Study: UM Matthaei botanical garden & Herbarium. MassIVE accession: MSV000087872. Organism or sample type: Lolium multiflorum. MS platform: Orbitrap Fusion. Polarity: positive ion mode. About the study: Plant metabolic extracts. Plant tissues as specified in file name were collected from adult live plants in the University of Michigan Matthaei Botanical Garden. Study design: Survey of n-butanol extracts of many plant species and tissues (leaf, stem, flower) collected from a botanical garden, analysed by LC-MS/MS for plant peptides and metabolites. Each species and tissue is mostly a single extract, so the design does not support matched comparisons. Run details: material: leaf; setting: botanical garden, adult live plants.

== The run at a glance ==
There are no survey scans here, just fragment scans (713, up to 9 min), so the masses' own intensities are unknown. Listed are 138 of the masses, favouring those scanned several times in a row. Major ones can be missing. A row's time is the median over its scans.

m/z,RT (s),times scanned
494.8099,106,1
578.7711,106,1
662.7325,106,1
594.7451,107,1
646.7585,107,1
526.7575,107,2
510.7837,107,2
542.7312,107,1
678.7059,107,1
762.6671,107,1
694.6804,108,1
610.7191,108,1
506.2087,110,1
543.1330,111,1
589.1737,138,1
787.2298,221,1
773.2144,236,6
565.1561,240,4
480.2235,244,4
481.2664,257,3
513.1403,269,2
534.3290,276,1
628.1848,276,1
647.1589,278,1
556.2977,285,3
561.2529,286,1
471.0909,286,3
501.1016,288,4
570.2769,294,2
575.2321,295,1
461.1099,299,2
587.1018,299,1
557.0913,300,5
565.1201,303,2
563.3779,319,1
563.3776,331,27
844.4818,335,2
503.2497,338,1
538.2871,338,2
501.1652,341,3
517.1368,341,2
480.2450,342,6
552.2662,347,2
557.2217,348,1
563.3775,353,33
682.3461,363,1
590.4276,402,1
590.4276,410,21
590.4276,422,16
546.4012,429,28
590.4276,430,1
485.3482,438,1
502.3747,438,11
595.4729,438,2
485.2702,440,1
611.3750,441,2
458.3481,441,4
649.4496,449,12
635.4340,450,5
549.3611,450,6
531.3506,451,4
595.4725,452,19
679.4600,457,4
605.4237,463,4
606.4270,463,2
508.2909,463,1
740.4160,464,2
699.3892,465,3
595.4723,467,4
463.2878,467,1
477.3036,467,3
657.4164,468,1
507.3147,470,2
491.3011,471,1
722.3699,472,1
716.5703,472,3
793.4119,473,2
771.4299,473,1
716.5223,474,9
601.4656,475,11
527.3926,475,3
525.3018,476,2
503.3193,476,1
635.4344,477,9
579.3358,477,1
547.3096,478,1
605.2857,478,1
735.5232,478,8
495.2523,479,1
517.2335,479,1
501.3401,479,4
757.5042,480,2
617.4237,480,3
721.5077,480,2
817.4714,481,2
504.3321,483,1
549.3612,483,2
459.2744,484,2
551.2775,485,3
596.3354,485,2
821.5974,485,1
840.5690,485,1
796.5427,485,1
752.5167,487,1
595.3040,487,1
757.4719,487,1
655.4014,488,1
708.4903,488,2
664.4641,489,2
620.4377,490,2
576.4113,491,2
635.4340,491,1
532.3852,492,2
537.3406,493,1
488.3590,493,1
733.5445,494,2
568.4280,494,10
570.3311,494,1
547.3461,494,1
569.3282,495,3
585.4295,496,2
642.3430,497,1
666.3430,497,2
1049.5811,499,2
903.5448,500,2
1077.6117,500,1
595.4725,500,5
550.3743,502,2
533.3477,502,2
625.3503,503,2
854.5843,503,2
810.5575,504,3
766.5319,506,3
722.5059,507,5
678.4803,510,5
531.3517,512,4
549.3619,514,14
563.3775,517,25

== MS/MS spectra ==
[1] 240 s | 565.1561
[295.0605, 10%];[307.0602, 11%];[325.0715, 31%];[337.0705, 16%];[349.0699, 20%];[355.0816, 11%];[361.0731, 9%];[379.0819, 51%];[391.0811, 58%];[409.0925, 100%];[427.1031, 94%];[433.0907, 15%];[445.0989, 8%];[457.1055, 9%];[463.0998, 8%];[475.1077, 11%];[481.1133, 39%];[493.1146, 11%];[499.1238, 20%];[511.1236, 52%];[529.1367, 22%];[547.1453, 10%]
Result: C26H28O14, seen as [M+H]+. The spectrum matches Isoschaftoside, O=c1cc(-c2ccc(O)cc2)oc2c(C3OC(CO)C(O)C(O)C3O)c(O)c(C3OCC(O)C(O)C3O)c(O)c12 (MSI level 2). The spectrum does not separate it from Schaftoside (O=c1cc(-c2ccc(O)cc2)oc2c(C3OCC(O)C(O)C3O)c(O)c(C3OC(CO)C(O)C(O)C3O)c(O)c12). Compound class: Flavonoids.
Peak formulas, by exact mass: 295.0605: C17H11O5+ | 307.0602: C18H11O5+ | 325.0715: C18H13O6+ | 337.0705: C19H13O6+ | 355.0816: C19H15O7+ | 427.1031: C22H19O9+ | 433.0907: C24H17O8+ | 445.0989: C18H21O13+ | 475.1077: C19H23O14+ | 481.1133: C25H21O10+ | 493.1146: C26H21O10+ | 499.1238: C25H23O11+ | 511.1236: C26H23O11+ | 529.1367: C26H25O12+

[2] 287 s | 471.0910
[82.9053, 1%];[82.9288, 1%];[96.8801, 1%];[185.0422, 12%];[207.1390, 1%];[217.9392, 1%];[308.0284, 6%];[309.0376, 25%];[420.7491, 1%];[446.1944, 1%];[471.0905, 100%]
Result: Likely Kaempferol-3-O-glucoside, O=c1c(OC2OC(CO)C(O)C(O)C2O)c(-c2ccc(O)cc2)oc2cc(O)cc(O)c12 or a close isomer (C21H20O11, [M+Na]+). Class: Flavonoids.
Peak formulas, by exact mass: 185.0422: C6H10NaO5+ | 308.0284: C15H9NaO6+• | 309.0376: C15H10NaO6+ | 471.0905: C21H20NaO11+ (precursor)

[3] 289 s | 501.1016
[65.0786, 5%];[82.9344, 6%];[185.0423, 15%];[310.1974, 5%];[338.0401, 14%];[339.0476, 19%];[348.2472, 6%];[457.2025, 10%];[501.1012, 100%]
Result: Likely Isorhamnetin-3-O-glucoside, COc1cc(-c2oc3cc(O)cc(O)c3c(=O)c2OC2OC(CO)C(O)C(O)C2O)ccc1O or a close isomer (C22H22O12, [M+Na]+). This scan alone may not settle the call.
Peak formulas, by exact mass: 185.0423: C6H10NaO5+ | 338.0401: C16H11NaO7+• | 339.0476: C16H12NaO7+ | 501.1012: C22H22NaO12+ (precursor)
Chance of each structure for C22H22O12 [M+Na]+: Isorhamnetin-3-O-glucoside, COc1cc(-c2oc3cc(O)cc(O)c3c(=O)c2OC2OC(CO)C(O)C(O)C2O)ccc1O (0.39) | Rhamnetin 3-galactoside, COc1cc(O)c2c(=O)c(OC3OC(CO)C(O)C(O)C3O)c(-c3ccc(O)c(O)c3)oc2c1 (0.31) | something else (0.30)

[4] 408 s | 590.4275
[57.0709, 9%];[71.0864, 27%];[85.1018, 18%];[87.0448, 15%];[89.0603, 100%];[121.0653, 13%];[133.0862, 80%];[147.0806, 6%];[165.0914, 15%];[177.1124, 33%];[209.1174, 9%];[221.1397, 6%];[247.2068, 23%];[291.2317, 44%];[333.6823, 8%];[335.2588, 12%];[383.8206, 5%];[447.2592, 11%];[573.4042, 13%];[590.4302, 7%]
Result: Tentatively CCCCCCCCCc1ccc(OCCOCCOCCOCCOCCOCCOCCOCCO)cc1 or a related isomer (C31H56O9, [M+NH4]+). Class: Phenol ethers.
Peak formulas, by exact mass: 57.0709: C4H9+ | 71.0864: C5H11+ | 85.1018: C6H13+ | 87.0448: C4H7O2+ | 121.0653: C8H9O+ | 147.0806: C10H11O+ | 165.0914: C10H13O2+ | 209.1174: C12H17O3+ | 247.2068: C17H27O+ | 291.2317: C19H31O2+ | 447.2592: C22H39O9+ | 590.4302: C31H60NO9+ (precursor)
Chance of each structure for C31H56O9 [M+NH4]+: CCCCCCCCCc1ccc(OCCOCCOCCOCCOCCOCCOCCOCCO)cc1 (0.42) | CCCCCCC(C)(C)c1ccc(OCCOCCOCCOCCOCCOCCOCCOCCO)cc1 (0.07) | CCC(C)CCC(CC)c1ccc(OCCOCCOCCOCCOCCOCCOCCOCCO)cc1 (0.03) | something else (0.48)

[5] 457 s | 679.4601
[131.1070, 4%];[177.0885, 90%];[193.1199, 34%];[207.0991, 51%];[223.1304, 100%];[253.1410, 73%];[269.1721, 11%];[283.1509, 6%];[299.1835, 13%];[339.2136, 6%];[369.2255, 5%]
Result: Likely PPG (11), CC(O)COC(C)COC(C)COC(C)COC(C)COC(C)COC(C)COC(C)COC(C)COC(C)COC(C)CO (C33H68O12, [M+Na]+). This ion alone may not settle the call.
Peak formulas, by exact mass: 131.1070: C7H15O2+ | 269.1721: C13H26NaO4+ | 299.1835: C14H28NaO5+

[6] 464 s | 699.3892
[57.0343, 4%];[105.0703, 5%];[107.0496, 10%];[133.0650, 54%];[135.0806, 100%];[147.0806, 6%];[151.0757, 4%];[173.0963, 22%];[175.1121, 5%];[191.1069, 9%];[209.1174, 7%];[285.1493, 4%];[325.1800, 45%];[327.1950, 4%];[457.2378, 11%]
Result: Tentatively CCCCOCC(O)COc1ccc(C(C)(C)c2ccc(OCC(O)COc3ccc(C(C)(C)c4ccc(OCC5CO5)cc4)cc3)cc2)cc1 or a related isomer (C43H54O8, [M+H]+). Class: Benzene and substituted derivatives.
Peak formulas, by exact mass: 57.0343: C3H5O+ | 105.0703: C8H9+ | 107.0496: C7H7O+ | 133.0650: C9H9O+ | 135.0806: C9H11O+ | 147.0806: C10H11O+ | 173.0963: C12H13O+ | 175.1121: C12H15O+ | 191.1069: C12H15O2+ | 209.1174: C12H17O3+ | 325.1800: C21H25O3+ | 457.2378: C30H33O4+
Chance of each structure for C43H54O8 [M+H]+: CCCCOCC(O)COc1ccc(C(C)(C)c2ccc(OCC(O)COc3ccc(C(C)(C)c4ccc(OCC5CO5)cc4)cc3)cc2)cc1 (0.40) | CC(C)COCC(O)COc1ccc(C(C)(C)c2ccc(OCC(O)COc3ccc(C(C)(C)c4ccc(OCC5CO5)cc4)cc3)cc2)cc1 (0.12) | something else (0.48)

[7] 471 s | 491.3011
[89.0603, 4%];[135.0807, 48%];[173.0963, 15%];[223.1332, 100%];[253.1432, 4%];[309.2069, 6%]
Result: Likely CCCCOCCOCC(O)COc1ccc(C(C)(C)c2ccc(OCC(O)COC)cc2)cc1 (C28H42O7, [M+H]+). Class: Benzene and substituted derivatives.
Peak formulas, by exact mass: 135.0807: C9H11O+ | 173.0963: C12H13O+ | 223.1332: C13H19O3+ (piece *C(C)(C)c1ccc(OCC(O)COC)cc1) | 309.2069: C18H29O4+ (piece *C(C)(C)c1ccc(OCC(O)COCCOCCCC)cc1)
Chance of each structure for C28H42O7 [M+H]+: CCCCOCCOCC(O)COc1ccc(C(C)(C)c2ccc(OCC(O)COC)cc2)cc1 (0.76) | something else (0.24)

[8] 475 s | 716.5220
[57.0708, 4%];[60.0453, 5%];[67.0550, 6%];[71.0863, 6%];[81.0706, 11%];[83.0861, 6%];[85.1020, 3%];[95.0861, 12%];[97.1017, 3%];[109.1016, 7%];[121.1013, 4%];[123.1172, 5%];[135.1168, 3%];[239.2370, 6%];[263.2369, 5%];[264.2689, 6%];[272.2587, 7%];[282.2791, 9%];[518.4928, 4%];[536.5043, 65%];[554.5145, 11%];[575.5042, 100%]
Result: PE 34:2, C39H74NO8P, [M+H]+; phosphatidylethanolamine by its class-specific fragments.
Peak formulas, by exact mass: 57.0708: C4H9+ | 60.0453: C2H6NO+ | 67.0550: C5H7+ | 71.0863: C5H11+ | 81.0706: C6H9+ | 83.0861: C6H11+ | 95.0861: C7H11+ | 109.1016: C8H13+ | 121.1013: C9H13+ | 123.1172: C9H15+ | 239.2370: C16H31O+ | 263.2369: C18H31O+ | 264.2689: C18H34N+ | 272.2587: C16H34NO2+ | 282.2791: C18H36NO+ | 518.4928: C34H64NO2+ | 536.5043: C34H66NO3+ | 554.5145: C34H68NO4+ | 575.5042: C37H67O4+

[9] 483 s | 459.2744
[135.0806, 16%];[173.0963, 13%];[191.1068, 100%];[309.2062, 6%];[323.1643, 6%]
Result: Likely CCCCOCCOCC(O)COc1ccc(C(C)(C)c2ccc(OCC3CO3)cc2)cc1 (C27H38O6, [M+H]+). Class: Benzene and substituted derivatives.
Peak formulas, by exact mass: 135.0806: C9H11O+ | 173.0963: C12H13O+ | 191.1068: C12H15O2+ (piece *C(C)(C)c1ccc(OCC2CO2)cc1) | 309.2062: C18H29O4+ (piece *C(C)(C)c1ccc(OCC(O)COCCOCCCC)cc1)
Chance of each structure for C27H38O6 [M+H]+: CCCCOCCOCC(O)COc1ccc(C(C)(C)c2ccc(OCC3CO3)cc2)cc1 (0.70) | something else (0.30)

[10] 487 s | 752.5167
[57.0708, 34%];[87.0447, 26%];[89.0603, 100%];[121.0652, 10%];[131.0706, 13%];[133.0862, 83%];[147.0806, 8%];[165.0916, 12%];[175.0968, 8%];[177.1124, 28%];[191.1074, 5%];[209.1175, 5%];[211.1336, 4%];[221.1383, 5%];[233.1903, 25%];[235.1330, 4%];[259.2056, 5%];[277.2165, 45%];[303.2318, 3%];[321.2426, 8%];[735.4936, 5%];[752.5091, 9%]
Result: Likely CC(C)(C)CC(C)(C)c1ccc(OCCOCCOCCOCCOCCOCCOCCOCCOCCOCCOCCOCCO)cc1 (C38H70O13, [M+NH4]+). Class: Benzene and substituted derivatives.
Peak formulas, by exact mass: 57.0708: C4H9+ (piece *C(C)(C)C) | 87.0447: C4H7O2+ | 89.0603: C4H9O2+ (piece *CCOCCO) | 121.0652: C8H9O+ | 131.0706: C6H11O3+ | 133.0862: C6H13O3+ (piece *CCOCCOCCO) | 147.0806: C10H11O+ | 165.0916: C10H13O2+ | 175.0968: C8H15O4+ | 177.1124: C8H17O4+ (piece *CCOCCOCCOCCO) | 191.1074: C12H15O2+ | 209.1175: C12H17O3+ | 221.1383: C10H21O5+ (piece *CCOCCOCCOCCOCCO) | 233.1903: C16H25O+ (piece *CCOc1ccc(C(C)(C)CC(C)(C)C)cc1) | 259.2056: C18H27O+ | 277.2165: C18H29O2+ (piece *CCOCCOc1ccc(C(C)(C)CC(C)(C)C)cc1) | 321.2426: C20H33O3+ (piece *CCOCCOCCOc1ccc(C(C)(C)CC(C)(C)C)cc1) | 752.5091: C38H74NO13+ (precursor)
Chance of each structure for C38H70O13 [M+NH4]+: CC(C)(C)CC(C)(C)c1ccc(OCCOCCOCCOCCOCCOCCOCCOCCOCCOCCOCCOCCO)cc1 (0.74) | CCCCCCCCc1ccc(OCCOCCOCCOCCOCCOCCOCCOCCOCCOCCOCCOCCO)cc1 (0.04) | something else (0.22)

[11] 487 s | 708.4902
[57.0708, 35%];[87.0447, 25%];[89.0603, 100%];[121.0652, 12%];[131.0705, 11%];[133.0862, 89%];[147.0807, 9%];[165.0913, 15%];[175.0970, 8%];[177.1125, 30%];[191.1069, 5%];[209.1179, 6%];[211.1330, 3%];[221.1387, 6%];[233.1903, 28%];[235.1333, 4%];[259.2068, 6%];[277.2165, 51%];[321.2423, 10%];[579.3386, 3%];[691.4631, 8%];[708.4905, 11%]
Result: Tentatively Octoxynol-11, CC(C)(C)CC(C)(C)c1ccc(OCCOCCOCCOCCOCCOCCOCCOCCOCCOCCOCCO)cc1 (C36H66O12, [M+NH4]+). Class: Benzene and substituted derivatives.
Peak formulas, by exact mass: 57.0708: C4H9+ | 87.0447: C4H7O2+ | 89.0603: C4H9O2+ | 121.0652: C8H9O+ | 131.0705: C6H11O3+ | 133.0862: C6H13O3+ | 147.0807: C10H11O+ | 165.0913: C10H13O2+ | 175.0970: C8H15O4+ | 177.1125: C8H17O4+ | 191.1069: C12H15O2+ | 209.1179: C12H17O3+ | 221.1387: C10H21O5+ | 233.1903: C16H25O+ | 259.2068: C18H27O+ | 277.2165: C18H29O2+ | 321.2423: C20H33O3+ | 691.4631: C36H67O12+ | 708.4905: C36H70NO12+ (precursor)
Chance of each structure for C36H66O12 [M+NH4]+: Octoxynol-11, CC(C)(C)CC(C)(C)c1ccc(OCCOCCOCCOCCOCCOCCOCCOCCOCCOCCOCCO)cc1 (0.65) | CCCCCCCCc1ccc(OCCOCCOCCOCCOCCOCCOCCOCCOCCOCCOCCO)cc1 (0.03) | something else (0.32)

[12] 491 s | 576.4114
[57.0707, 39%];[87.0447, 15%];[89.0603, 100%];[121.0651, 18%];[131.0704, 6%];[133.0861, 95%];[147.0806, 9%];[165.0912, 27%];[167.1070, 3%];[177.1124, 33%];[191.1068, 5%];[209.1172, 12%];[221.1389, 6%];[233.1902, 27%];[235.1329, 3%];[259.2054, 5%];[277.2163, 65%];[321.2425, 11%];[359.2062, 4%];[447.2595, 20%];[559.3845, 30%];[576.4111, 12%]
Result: Tentatively Anapoe-X-114, CC(C)(C)CC(C)(C)c1ccc(OCCOCCOCCOCCOCCOCCOCCOCCO)cc1 (C30H54O9, [M+NH4]+).
Peak formulas, by exact mass: 57.0707: C4H9+ | 87.0447: C4H7O2+ | 89.0603: C4H9O2+ | 121.0651: C8H9O+ | 131.0704: C6H11O3+ | 133.0861: C6H13O3+ | 147.0806: C10H11O+ | 165.0912: C10H13O2+ | 177.1124: C8H17O4+ | 191.1068: C12H15O2+ | 209.1172: C12H17O3+ | 221.1389: C10H21O5+ | 233.1902: C16H25O+ | 259.2054: C18H27O+ | 277.2163: C18H29O2+ | 359.2062: C18H31O7+ | 447.2595: C22H39O9+ | 559.3845: C30H55O9+ | 576.4111: C30H58NO9+ (precursor)
Chance of each structure for C30H54O9 [M+NH4]+: Anapoe-X-114, CC(C)(C)CC(C)(C)c1ccc(OCCOCCOCCOCCOCCOCCOCCOCCO)cc1 (0.54) | CCCCCCCCc1ccc(OCCOCCOCCOCCOCCOCCOCCOCCO)cc1 (0.11) | something else (0.35)

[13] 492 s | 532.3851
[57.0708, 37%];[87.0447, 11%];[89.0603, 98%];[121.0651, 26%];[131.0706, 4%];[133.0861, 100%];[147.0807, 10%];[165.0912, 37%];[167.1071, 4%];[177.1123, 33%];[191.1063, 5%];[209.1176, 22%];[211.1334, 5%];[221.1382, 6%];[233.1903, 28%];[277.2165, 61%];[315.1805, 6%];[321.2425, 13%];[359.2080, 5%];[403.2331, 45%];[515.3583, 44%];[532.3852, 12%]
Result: Likely CC(C)(C)CC(C)(C)c1ccc(OCCOCCOCCOCCOCCOCCOCCO)cc1 (C28H50O8, [M+NH4]+). Class: Benzene and substituted derivatives.
Peak formulas, by exact mass: 57.0708: C4H9+ (piece *C(C)(C)C) | 87.0447: C4H7O2+ | 121.0651: C8H9O+ | 147.0807: C10H11O+ | 165.0912: C10H13O2+ | 191.1063: C12H15O2+ | 209.1176: C12H17O3+ | 211.1334: C12H19O3+ | 233.1903: C16H25O+ (piece *CCOc1ccc(C(C)(C)CC(C)(C)C)cc1) | 277.2165: C18H29O2+ (piece *CCOCCOc1ccc(C(C)(C)CC(C)(C)C)cc1) | 315.1805: C16H27O6+ | 359.2080: C18H31O7+ | 403.2331: C20H35O8+ (piece *c1ccc(OCCOCCOCCOCCOCCOCCOCCO)cc1) | 515.3583: C28H51O8+ | 532.3852: C28H54NO8+ (precursor)
Chance of each structure for C28H50O8 [M+NH4]+: CC(C)(C)CC(C)(C)c1ccc(OCCOCCOCCOCCOCCOCCOCCO)cc1 (0.79) | something else (0.21)

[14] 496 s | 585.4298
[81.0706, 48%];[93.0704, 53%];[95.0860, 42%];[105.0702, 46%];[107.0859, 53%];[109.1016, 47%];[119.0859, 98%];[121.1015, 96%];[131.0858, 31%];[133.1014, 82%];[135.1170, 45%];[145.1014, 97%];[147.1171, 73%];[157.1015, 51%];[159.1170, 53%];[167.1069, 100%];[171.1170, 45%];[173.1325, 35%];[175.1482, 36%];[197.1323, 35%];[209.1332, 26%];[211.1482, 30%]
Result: Tentatively Antheraxanthin, CC(C=CC=C(C)C=CC1=C(C)CC(O)CC1(C)C)=CC=CC=C(C)C=CC=C(C)C=CC12OC1(C)CC(O)CC2(C)C (C40H56O3, [M+H]+). Class: Prenol lipids.
Peak formulas, by exact mass: 81.0706: C6H9+ | 93.0704: C7H9+ | 95.0860: C7H11+ | 105.0702: C8H9+ | 107.0859: C8H11+ | 109.1016: C8H13+ | 119.0859: C9H11+ | 121.1015: C9H13+ | 131.0858: C10H11+ | 133.1014: C10H13+ | 135.1170: C10H15+ | 145.1014: C11H13+ | 147.1171: C11H15+ | 157.1015: C12H13+ | 159.1170: C12H15+ | 167.1069: C10H15O2+ | 171.1170: C13H15+ | 173.1325: C13H17+ | 175.1482: C13H19+ | 197.1323: C15H17+ | 209.1332: C16H17+ | 211.1482: C16H19+
Chance of each structure for C40H56O3 [M+H]+: Antheraxanthin, CC(C=CC=C(C)C=CC1=C(C)CC(O)CC1(C)C)=CC=CC=C(C)C=CC=C(C)C=CC12OC1(C)CC(O)CC2(C)C (0.52) | Flavoxanthin, CC(C=CC=C(C)C=CC1C(C)=CC(O)CC1(C)C)=CC=CC=C(C)C=CC=C(C)C1C=C2C(C)(C)CC(O)CC2(C)O1 (0.14) | CC(C=CC=C(C)C=CC1C(C)=CC(O)CC1(C)C)=CC=CC=C(C)C=CC=C(C)C=CC1(O)C(C)=CC(O)CC1(C)C (0.07) | something else (0.27)

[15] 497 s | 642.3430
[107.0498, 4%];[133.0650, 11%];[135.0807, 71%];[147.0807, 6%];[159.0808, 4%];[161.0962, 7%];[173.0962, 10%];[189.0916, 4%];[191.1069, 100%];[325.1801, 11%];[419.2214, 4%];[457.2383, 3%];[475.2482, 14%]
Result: Likely CC(C)(c1ccc(OCC(O)COc2ccc(C(C)(C)c3ccc(OCC4CO4)cc3)cc2)cc1)c1ccc(OCC2CO2)cc1 (C39H44O7, [M+NH4]+). Class: Benzene and substituted derivatives.
Peak formulas, by exact mass: 133.0650: C9H9O+ | 135.0807: C9H11O+ | 147.0807: C10H11O+ | 159.0808: C11H11O+ | 161.0962: C11H13O+ | 173.0962: C12H13O+ | 189.0916: C12H13O2+ | 191.1069: C12H15O2+ (piece *C(C)(C)c1ccc(OCC2CO2)cc1) | 325.1801: C21H25O3+ | 419.2214: C27H31O4+ | 475.2482: C30H35O5+
Chance of each structure for C39H44O7 [M+NH4]+: CC(C)(c1ccc(OCC(O)COc2ccc(C(C)(C)c3ccc(OCC4CO4)cc3)cc2)cc1)c1ccc(OCC2CO2)cc1 (0.70) | something else (0.30)

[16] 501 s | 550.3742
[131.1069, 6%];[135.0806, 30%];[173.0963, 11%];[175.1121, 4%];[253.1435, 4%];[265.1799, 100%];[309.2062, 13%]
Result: Tentatively CCCCOCCOCC(O)COc1ccc(C(C)(C)c2ccc(OCC(O)COCCCC)cc2)cc1 (C31H48O7, [M+NH4]+). Class: Benzene and substituted derivatives.
Peak formulas, by exact mass: 131.1069: C7H15O2+ | 135.0806: C9H11O+ | 173.0963: C12H13O+ | 253.1435: C14H21O4+ | 265.1799: C16H25O3+ | 309.2062: C18H29O4+
Chance of each structure for C31H48O7 [M+NH4]+: CCCCOCCOCC(O)COc1ccc(C(C)(C)c2ccc(OCC(O)COCCCC)cc2)cc1 (0.65) | CC(C)COCCOCC(O)COc1ccc(C(C)(C)c2ccc(OCC(O)COCC(C)C)cc2)cc1 (in silico) (0.03) | something else (0.32)

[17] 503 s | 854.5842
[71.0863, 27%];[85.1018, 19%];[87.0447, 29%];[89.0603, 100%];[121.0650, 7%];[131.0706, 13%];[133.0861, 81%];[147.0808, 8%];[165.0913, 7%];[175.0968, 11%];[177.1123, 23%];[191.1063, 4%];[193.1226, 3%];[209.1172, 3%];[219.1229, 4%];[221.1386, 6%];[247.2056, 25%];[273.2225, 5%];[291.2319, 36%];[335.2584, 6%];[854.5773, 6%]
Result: Tentatively CCCCCCCCCc1ccc(OCCOCCOCCOCCOCCOCCOCCOCCOCCOCCOCCOCCOCCOCCO)cc1 or a related isomer (C43H80O15, [M+NH4]+). Class: Phenol ethers.
Peak formulas, by exact mass: 71.0863: C5H11+ | 85.1018: C6H13+ | 87.0447: C4H7O2+ | 89.0603: C4H9O2+ | 121.0650: C8H9O+ | 131.0706: C6H11O3+ | 133.0861: C6H13O3+ | 147.0808: C10H11O+ | 165.0913: C10H13O2+ | 175.0968: C8H15O4+ | 177.1123: C8H17O4+ | 191.1063: C12H15O2+ | 221.1386: C10H21O5+ | 247.2056: C17H27O+ | 273.2225: C19H29O+ | 291.2319: C19H31O2+ | 335.2584: C21H35O3+ | 854.5773: C43H84NO15+ (precursor)
Chance of each structure for C43H80O15 [M+NH4]+: CCCCCCCCCc1ccc(OCCOCCOCCOCCOCCOCCOCCOCCOCCOCCOCCOCCOCCOCCO)cc1 (0.33) | CCC(C)CCC(CC)c1ccc(OCCOCCOCCOCCOCCOCCOCCOCCOCCOCCOCCOCCOCCOCCO)cc1 (0.06) | CCCCCCC(C)(C)c1ccc(OCCOCCOCCOCCOCCOCCOCCOCCOCCOCCOCCOCCOCCOCCO)cc1 (0.04) | something else (0.57)

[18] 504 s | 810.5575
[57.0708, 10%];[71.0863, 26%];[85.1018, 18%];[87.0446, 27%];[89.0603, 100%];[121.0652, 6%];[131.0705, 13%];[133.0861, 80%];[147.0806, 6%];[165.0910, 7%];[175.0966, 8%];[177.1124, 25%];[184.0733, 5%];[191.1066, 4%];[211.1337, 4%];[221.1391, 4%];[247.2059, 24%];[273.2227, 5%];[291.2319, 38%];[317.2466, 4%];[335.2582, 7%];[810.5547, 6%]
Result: Tentatively CCCCCCCCCc1ccc(OCCOCCOCCOCCOCCOCCOCCOCCOCCOCCOCCOCCOCCO)cc1 or a related isomer (C41H76O14, [M+NH4]+).
Peak formulas, by exact mass: 57.0708: C4H9+ | 71.0863: C5H11+ | 85.1018: C6H13+ | 87.0446: C4H7O2+ | 89.0603: C4H9O2+ | 121.0652: C8H9O+ | 131.0705: C6H11O3+ | 133.0861: C6H13O3+ | 147.0806: C10H11O+ | 165.0910: C10H13O2+ | 175.0966: C8H15O4+ | 177.1124: C8H17O4+ | 221.1391: C10H21O5+ | 247.2059: C17H27O+ | 273.2227: C19H29O+ | 291.2319: C19H31O2+ | 317.2466: C21H33O2+ | 335.2582: C21H35O3+ | 810.5547: C41H80NO14+ (precursor)
Chance of each structure for C41H76O14 [M+NH4]+: CCCCCCCCCc1ccc(OCCOCCOCCOCCOCCOCCOCCOCCOCCOCCOCCOCCOCCO)cc1 (0.23) | CCCCCCC(C)(C)c1ccc(OCCOCCOCCOCCOCCOCCOCCOCCOCCOCCOCCOCCOCCO)cc1 (0.05) | CCC(C)CCC(CC)c1ccc(OCCOCCOCCOCCOCCOCCOCCOCCOCCOCCOCCOCCOCCO)cc1 (0.05) | CCCCCC(C)(CC)c1ccc(OCCOCCOCCOCCOCCOCCOCCOCCOCCOCCOCCOCCOCCO)cc1 (0.03) | something else (0.64)

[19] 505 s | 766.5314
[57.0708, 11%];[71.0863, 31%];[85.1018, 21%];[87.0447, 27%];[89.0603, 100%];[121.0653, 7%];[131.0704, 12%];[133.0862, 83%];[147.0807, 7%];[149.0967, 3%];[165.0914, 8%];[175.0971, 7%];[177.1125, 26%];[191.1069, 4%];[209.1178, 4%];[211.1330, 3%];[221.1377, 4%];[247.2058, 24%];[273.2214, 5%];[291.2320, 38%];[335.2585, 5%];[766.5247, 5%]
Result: Tentatively CCCCCCCCCc1ccc(OCCOCCOCCOCCOCCOCCOCCOCCOCCOCCOCCOCCO)cc1 or a related isomer (C39H72O13, [M+NH4]+).
Peak formulas, by exact mass: 57.0708: C4H9+ | 71.0863: C5H11+ | 85.1018: C6H13+ | 87.0447: C4H7O2+ | 89.0603: C4H9O2+ | 121.0653: C8H9O+ | 131.0704: C6H11O3+ | 133.0862: C6H13O3+ | 147.0807: C10H11O+ | 165.0914: C10H13O2+ | 175.0971: C8H15O4+ | 177.1125: C8H17O4+ | 247.2058: C17H27O+ | 273.2214: C19H29O+ | 291.2320: C19H31O2+ | 335.2585: C21H35O3+ | 766.5247: C39H76NO13+ (precursor)
Chance of each structure for C39H72O13 [M+NH4]+: CCCCCCCCCc1ccc(OCCOCCOCCOCCOCCOCCOCCOCCOCCOCCOCCOCCO)cc1 (0.33) | CCCCCCC(C)(C)c1ccc(OCCOCCOCCOCCOCCOCCOCCOCCOCCOCCOCCOCCO)cc1 (0.04) | something else (0.63)

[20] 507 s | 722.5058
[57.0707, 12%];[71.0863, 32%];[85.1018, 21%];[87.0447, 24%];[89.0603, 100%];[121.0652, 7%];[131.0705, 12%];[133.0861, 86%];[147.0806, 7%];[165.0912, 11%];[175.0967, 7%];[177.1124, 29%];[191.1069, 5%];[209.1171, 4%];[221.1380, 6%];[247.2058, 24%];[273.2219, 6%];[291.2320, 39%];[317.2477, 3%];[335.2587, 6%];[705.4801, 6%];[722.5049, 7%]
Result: Tentatively CCCCCCCCCc1ccc(OCCOCCOCCOCCOCCOCCOCCOCCOCCOCCOCCO)cc1 or a related isomer (C37H68O12, [M+NH4]+). Class: Phenol ethers.
Peak formulas, by exact mass: 57.0707: C4H9+ | 71.0863: C5H11+ | 85.1018: C6H13+ | 87.0447: C4H7O2+ | 89.0603: C4H9O2+ | 121.0652: C8H9O+ | 131.0705: C6H11O3+ | 133.0861: C6H13O3+ | 147.0806: C10H11O+ | 165.0912: C10H13O2+ | 175.0967: C8H15O4+ | 177.1124: C8H17O4+ | 191.1069: C12H15O2+ | 209.1171: C12H17O3+ | 221.1380: C10H21O5+ | 247.2058: C17H27O+ | 273.2219: C19H29O+ | 291.2320: C19H31O2+ | 335.2587: C21H35O3+ | 705.4801: C37H69O12+ | 722.5049: C37H72NO12+ (precursor)
Chance of each structure for C37H68O12 [M+NH4]+: CCCCCCCCCc1ccc(OCCOCCOCCOCCOCCOCCOCCOCCOCCOCCOCCO)cc1 (0.37) | CCCCCCC(C)(C)c1ccc(OCCOCCOCCOCCOCCOCCOCCOCCOCCOCCOCCO)cc1 (0.11) | CCC(C)CCC(CC)c1ccc(OCCOCCOCCOCCOCCOCCOCCOCCOCCOCCOCCO)cc1 (0.06) | something else (0.46)

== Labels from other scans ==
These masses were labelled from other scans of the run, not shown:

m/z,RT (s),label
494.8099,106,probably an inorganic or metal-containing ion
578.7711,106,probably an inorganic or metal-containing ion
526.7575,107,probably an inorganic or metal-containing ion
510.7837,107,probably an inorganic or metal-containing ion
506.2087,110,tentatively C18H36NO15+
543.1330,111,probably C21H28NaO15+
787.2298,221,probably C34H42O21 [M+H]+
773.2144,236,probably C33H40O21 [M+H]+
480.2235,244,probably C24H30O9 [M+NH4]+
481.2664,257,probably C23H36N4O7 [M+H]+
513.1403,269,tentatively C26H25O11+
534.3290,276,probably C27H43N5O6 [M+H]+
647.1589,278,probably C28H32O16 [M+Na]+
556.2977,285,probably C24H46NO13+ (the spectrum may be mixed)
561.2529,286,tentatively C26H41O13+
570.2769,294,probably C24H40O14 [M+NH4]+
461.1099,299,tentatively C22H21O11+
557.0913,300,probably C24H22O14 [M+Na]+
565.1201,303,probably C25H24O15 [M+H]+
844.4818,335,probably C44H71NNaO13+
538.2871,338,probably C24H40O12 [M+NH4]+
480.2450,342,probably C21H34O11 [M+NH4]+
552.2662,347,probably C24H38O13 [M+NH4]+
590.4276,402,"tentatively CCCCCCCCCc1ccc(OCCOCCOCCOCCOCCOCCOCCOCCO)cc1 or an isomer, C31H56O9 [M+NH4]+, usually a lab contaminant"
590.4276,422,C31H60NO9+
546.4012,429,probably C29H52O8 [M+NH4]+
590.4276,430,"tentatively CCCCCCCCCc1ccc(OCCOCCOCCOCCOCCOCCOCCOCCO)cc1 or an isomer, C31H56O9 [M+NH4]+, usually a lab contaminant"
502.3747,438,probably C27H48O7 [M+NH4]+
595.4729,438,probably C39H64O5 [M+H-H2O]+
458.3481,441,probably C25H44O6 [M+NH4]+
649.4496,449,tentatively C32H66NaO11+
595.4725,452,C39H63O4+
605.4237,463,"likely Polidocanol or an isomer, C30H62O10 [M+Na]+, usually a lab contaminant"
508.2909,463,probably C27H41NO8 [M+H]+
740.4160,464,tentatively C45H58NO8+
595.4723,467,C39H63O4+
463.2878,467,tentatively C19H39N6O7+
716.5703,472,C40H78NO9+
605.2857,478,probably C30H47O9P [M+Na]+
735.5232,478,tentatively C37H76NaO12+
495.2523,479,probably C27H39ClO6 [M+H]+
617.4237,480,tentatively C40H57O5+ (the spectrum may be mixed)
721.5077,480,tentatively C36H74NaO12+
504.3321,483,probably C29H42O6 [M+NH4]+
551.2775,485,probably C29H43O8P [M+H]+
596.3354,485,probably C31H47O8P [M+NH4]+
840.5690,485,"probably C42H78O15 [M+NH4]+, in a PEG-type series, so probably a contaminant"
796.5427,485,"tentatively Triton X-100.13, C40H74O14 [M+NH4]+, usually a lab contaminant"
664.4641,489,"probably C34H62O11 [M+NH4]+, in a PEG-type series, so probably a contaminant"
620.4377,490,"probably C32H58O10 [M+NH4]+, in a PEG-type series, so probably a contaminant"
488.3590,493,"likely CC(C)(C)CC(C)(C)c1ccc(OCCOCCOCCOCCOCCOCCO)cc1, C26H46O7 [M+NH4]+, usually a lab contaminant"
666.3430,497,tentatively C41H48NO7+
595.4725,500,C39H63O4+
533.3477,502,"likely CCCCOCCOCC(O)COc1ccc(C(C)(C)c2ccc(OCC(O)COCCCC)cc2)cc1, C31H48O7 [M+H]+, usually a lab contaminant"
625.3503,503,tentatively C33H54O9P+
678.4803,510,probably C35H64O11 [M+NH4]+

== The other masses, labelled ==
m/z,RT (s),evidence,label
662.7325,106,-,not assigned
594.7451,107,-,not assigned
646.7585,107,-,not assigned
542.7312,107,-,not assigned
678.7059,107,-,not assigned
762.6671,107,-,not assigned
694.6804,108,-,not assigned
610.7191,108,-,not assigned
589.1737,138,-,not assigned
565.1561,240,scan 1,"putatively Isoschaftoside or an isomer, C26H28O14 [M+H]+"
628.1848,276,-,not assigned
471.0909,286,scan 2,"likely Kaempferol-3-O-glucoside or an isomer, C21H20O11 [M+Na]+"
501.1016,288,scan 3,"likely Isorhamnetin-3-O-glucoside or an isomer, C22H22O12 [M+Na]+"
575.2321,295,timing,probably [M+Na]+ of the molecule that gives 570.2769 (C24H40O14)
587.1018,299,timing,probably [M+Na]+ of the molecule that gives 565.1201 (C25H24O15)
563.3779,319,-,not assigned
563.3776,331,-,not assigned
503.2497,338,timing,probably [M+H-H2O]+ of the molecule that gives 538.2871 (C24H40O12)
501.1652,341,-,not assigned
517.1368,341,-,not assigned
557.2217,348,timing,probably [M+Na]+ of the molecule that gives 552.2662 (C24H38O13)
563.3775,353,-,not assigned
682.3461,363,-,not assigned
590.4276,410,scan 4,"tentatively CCCCCCCCCc1ccc(OCCOCCOCCOCCOCCOCCOCCOCCO)cc1 or an isomer, C31H56O9 [M+NH4]+, usually a lab contaminant"
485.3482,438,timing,probably [M+H]+ of the molecule that gives 502.3747 (C27H48O7)
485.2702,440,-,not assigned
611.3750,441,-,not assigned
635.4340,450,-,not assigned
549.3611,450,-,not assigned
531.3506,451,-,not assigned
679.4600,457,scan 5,"likely PPG (11), C33H68O12 [M+Na]+, usually a lab contaminant"
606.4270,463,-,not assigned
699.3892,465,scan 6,"tentatively CCCCOCC(O)COc1ccc(C(C)(C)c2ccc(OCC(O)COc3ccc(C(C)(C)c4ccc(OCC5CO5)cc4)cc3)cc2)cc1 or an isomer, C43H54O8 [M+H]+"
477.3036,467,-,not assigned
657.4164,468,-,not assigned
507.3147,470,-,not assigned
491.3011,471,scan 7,"likely CCCCOCCOCC(O)COc1ccc(C(C)(C)c2ccc(OCC(O)COC)cc2)cc1, C28H42O7 [M+H]+"
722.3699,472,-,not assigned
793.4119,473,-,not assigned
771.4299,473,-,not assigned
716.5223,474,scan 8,"PE 34:2, C39H74NO8P [M+H]+"
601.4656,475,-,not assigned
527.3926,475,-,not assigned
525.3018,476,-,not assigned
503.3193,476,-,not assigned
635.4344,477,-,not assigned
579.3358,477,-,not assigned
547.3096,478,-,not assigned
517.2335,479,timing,probably [M+Na]+ of the molecule that gives 495.2523 (C27H39ClO6)
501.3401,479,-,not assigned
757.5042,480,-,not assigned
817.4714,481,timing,"probably [M+K]+ of the molecule that gives 796.5427 (tentatively Triton X-100.13), usually a lab contaminant"
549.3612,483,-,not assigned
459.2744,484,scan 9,"likely CCCCOCCOCC(O)COc1ccc(C(C)(C)c2ccc(OCC3CO3)cc2)cc1, C27H38O6 [M+H]+, usually a lab contaminant"
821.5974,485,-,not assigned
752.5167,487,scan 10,"likely CC(C)(C)CC(C)(C)c1ccc(OCCOCCOCCOCCOCCOCCOCCOCCOCCOCCOCCOCCO)cc1, C38H70O13 [M+NH4]+, usually a lab contaminant"
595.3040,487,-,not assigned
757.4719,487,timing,"probably [M+Na]+ of the molecule that gives 752.5167 (C38H70O13), usually a lab contaminant"
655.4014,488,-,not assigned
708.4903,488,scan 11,"tentatively Octoxynol-11, C36H66O12 [M+NH4]+, usually a lab contaminant"
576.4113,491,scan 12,"tentatively Anapoe-X-114, C30H54O9 [M+NH4]+, usually a lab contaminant"
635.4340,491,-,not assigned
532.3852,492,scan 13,"likely CC(C)(C)CC(C)(C)c1ccc(OCCOCCOCCOCCOCCOCCOCCO)cc1, C28H50O8 [M+NH4]+, usually a lab contaminant"
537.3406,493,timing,"probably [M+Na]+ of the molecule that gives 532.3852 (C28H50O8), usually a lab contaminant"
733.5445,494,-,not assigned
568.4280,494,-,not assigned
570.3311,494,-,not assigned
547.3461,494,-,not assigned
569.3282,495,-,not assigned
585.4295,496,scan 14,"tentatively Antheraxanthin, C40H56O3 [M+H]+"
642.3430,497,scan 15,"likely CC(C)(c1ccc(OCC(O)COc2ccc(C(C)(C)c3ccc(OCC4CO4)cc3)cc2)cc1)c1ccc(OCC2CO2)cc1, C39H44O7 [M+NH4]+, usually a lab contaminant"
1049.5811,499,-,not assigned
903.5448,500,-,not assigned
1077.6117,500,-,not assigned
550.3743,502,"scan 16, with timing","probably [M+NH4]+ of the molecule that gives 533.3477 (C31H48O7), usually a lab contaminant"
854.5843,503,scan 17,"tentatively CCCCCCCCCc1ccc(OCCOCCOCCOCCOCCOCCOCCOCCOCCOCCOCCOCCOCCOCCO)cc1 or an isomer, C43H80O15 [M+NH4]+, usually a lab contaminant"
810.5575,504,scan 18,"tentatively CCCCCCCCCc1ccc(OCCOCCOCCOCCOCCOCCOCCOCCOCCOCCOCCOCCOCCO)cc1 or an isomer, C41H76O14 [M+NH4]+, usually a lab contaminant"
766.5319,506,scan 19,"tentatively CCCCCCCCCc1ccc(OCCOCCOCCOCCOCCOCCOCCOCCOCCOCCOCCOCCO)cc1 or an isomer, C39H72O13 [M+NH4]+, usually a lab contaminant"
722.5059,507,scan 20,"tentatively CCCCCCCCCc1ccc(OCCOCCOCCOCCOCCOCCOCCOCCOCCOCCOCCO)cc1 or an isomer, C37H68O12 [M+NH4]+, usually a lab contaminant"
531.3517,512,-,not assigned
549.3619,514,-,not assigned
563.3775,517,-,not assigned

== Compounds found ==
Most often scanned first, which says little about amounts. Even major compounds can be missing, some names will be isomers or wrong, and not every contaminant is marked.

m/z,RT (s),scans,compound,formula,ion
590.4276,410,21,"tentatively CCCCCCCCCc1ccc(OCCOCCOCCOCCOCCOCCOCCOCCO)cc1 or an isomer, usually a lab contaminant",C31H56O9,[M+NH4]+
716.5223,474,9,PE 34:2,C39H74NO8P,[M+H]+
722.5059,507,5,"tentatively CCCCCCCCCc1ccc(OCCOCCOCCOCCOCCOCCOCCOCCOCCOCCOCCO)cc1 or an isomer, usually a lab contaminant",C37H68O12,[M+NH4]+
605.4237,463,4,"likely Polidocanol or an isomer, usually a lab contaminant",C30H62O10,[M+Na]+
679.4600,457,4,"likely PPG (11), usually a lab contaminant",C33H68O12,[M+Na]+
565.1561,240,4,putatively Isoschaftoside or an isomer,C26H28O14,[M+H]+
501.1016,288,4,likely Isorhamnetin-3-O-glucoside or an isomer,C22H22O12,[M+Na]+
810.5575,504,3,"tentatively CCCCCCCCCc1ccc(OCCOCCOCCOCCOCCOCCOCCOCCOCCOCCOCCOCCOCCO)cc1 or an isomer, usually a lab contaminant",C41H76O14,[M+NH4]+
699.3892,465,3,tentatively CCCCOCC(O)COc1ccc(C(C)(C)c2ccc(OCC(O)COc3ccc(C(C)(C)c4ccc(OCC5CO5)cc4)cc3)cc2)cc1 or an isomer,C43H54O8,[M+H]+
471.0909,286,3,likely Kaempferol-3-O-glucoside or an isomer,C21H20O11,[M+Na]+
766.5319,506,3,"tentatively CCCCCCCCCc1ccc(OCCOCCOCCOCCOCCOCCOCCOCCOCCOCCOCCOCCO)cc1 or an isomer, usually a lab contaminant",C39H72O13,[M+NH4]+
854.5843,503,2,"tentatively CCCCCCCCCc1ccc(OCCOCCOCCOCCOCCOCCOCCOCCOCCOCCOCCOCCOCCOCCO)cc1 or an isomer, usually a lab contaminant",C43H80O15,[M+NH4]+
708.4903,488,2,"tentatively Octoxynol-11, usually a lab contaminant",C36H66O12,[M+NH4]+
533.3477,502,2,"likely CCCCOCCOCC(O)COc1ccc(C(C)(C)c2ccc(OCC(O)COCCCC)cc2)cc1, usually a lab contaminant",C31H48O7,[M+H]+
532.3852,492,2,"likely CC(C)(C)CC(C)(C)c1ccc(OCCOCCOCCOCCOCCOCCOCCO)cc1, usually a lab contaminant",C28H50O8,[M+NH4]+
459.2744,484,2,"likely CCCCOCCOCC(O)COc1ccc(C(C)(C)c2ccc(OCC3CO3)cc2)cc1, usually a lab contaminant",C27H38O6,[M+H]+
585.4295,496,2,tentatively Antheraxanthin,C40H56O3,[M+H]+
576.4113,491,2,"tentatively Anapoe-X-114, usually a lab contaminant",C30H54O9,[M+NH4]+
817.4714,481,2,"tentatively Triton X-100.13, usually a lab contaminant",C40H74O14,probably [M+K]+
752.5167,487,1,"likely CC(C)(C)CC(C)(C)c1ccc(OCCOCCOCCOCCOCCOCCOCCOCCOCCOCCOCCOCCO)cc1, usually a lab contaminant",C38H70O13,[M+NH4]+
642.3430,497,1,"likely CC(C)(c1ccc(OCC(O)COc2ccc(C(C)(C)c3ccc(OCC4CO4)cc3)cc2)cc1)c1ccc(OCC2CO2)cc1, usually a lab contaminant",C39H44O7,[M+NH4]+
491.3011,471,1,likely CCCCOCCOCC(O)COc1ccc(C(C)(C)c2ccc(OCC(O)COC)cc2)cc1,C28H42O7,[M+H]+
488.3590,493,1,"likely CC(C)(C)CC(C)(C)c1ccc(OCCOCCOCCOCCOCCOCCO)cc1, usually a lab contaminant",C26H46O7,[M+NH4]+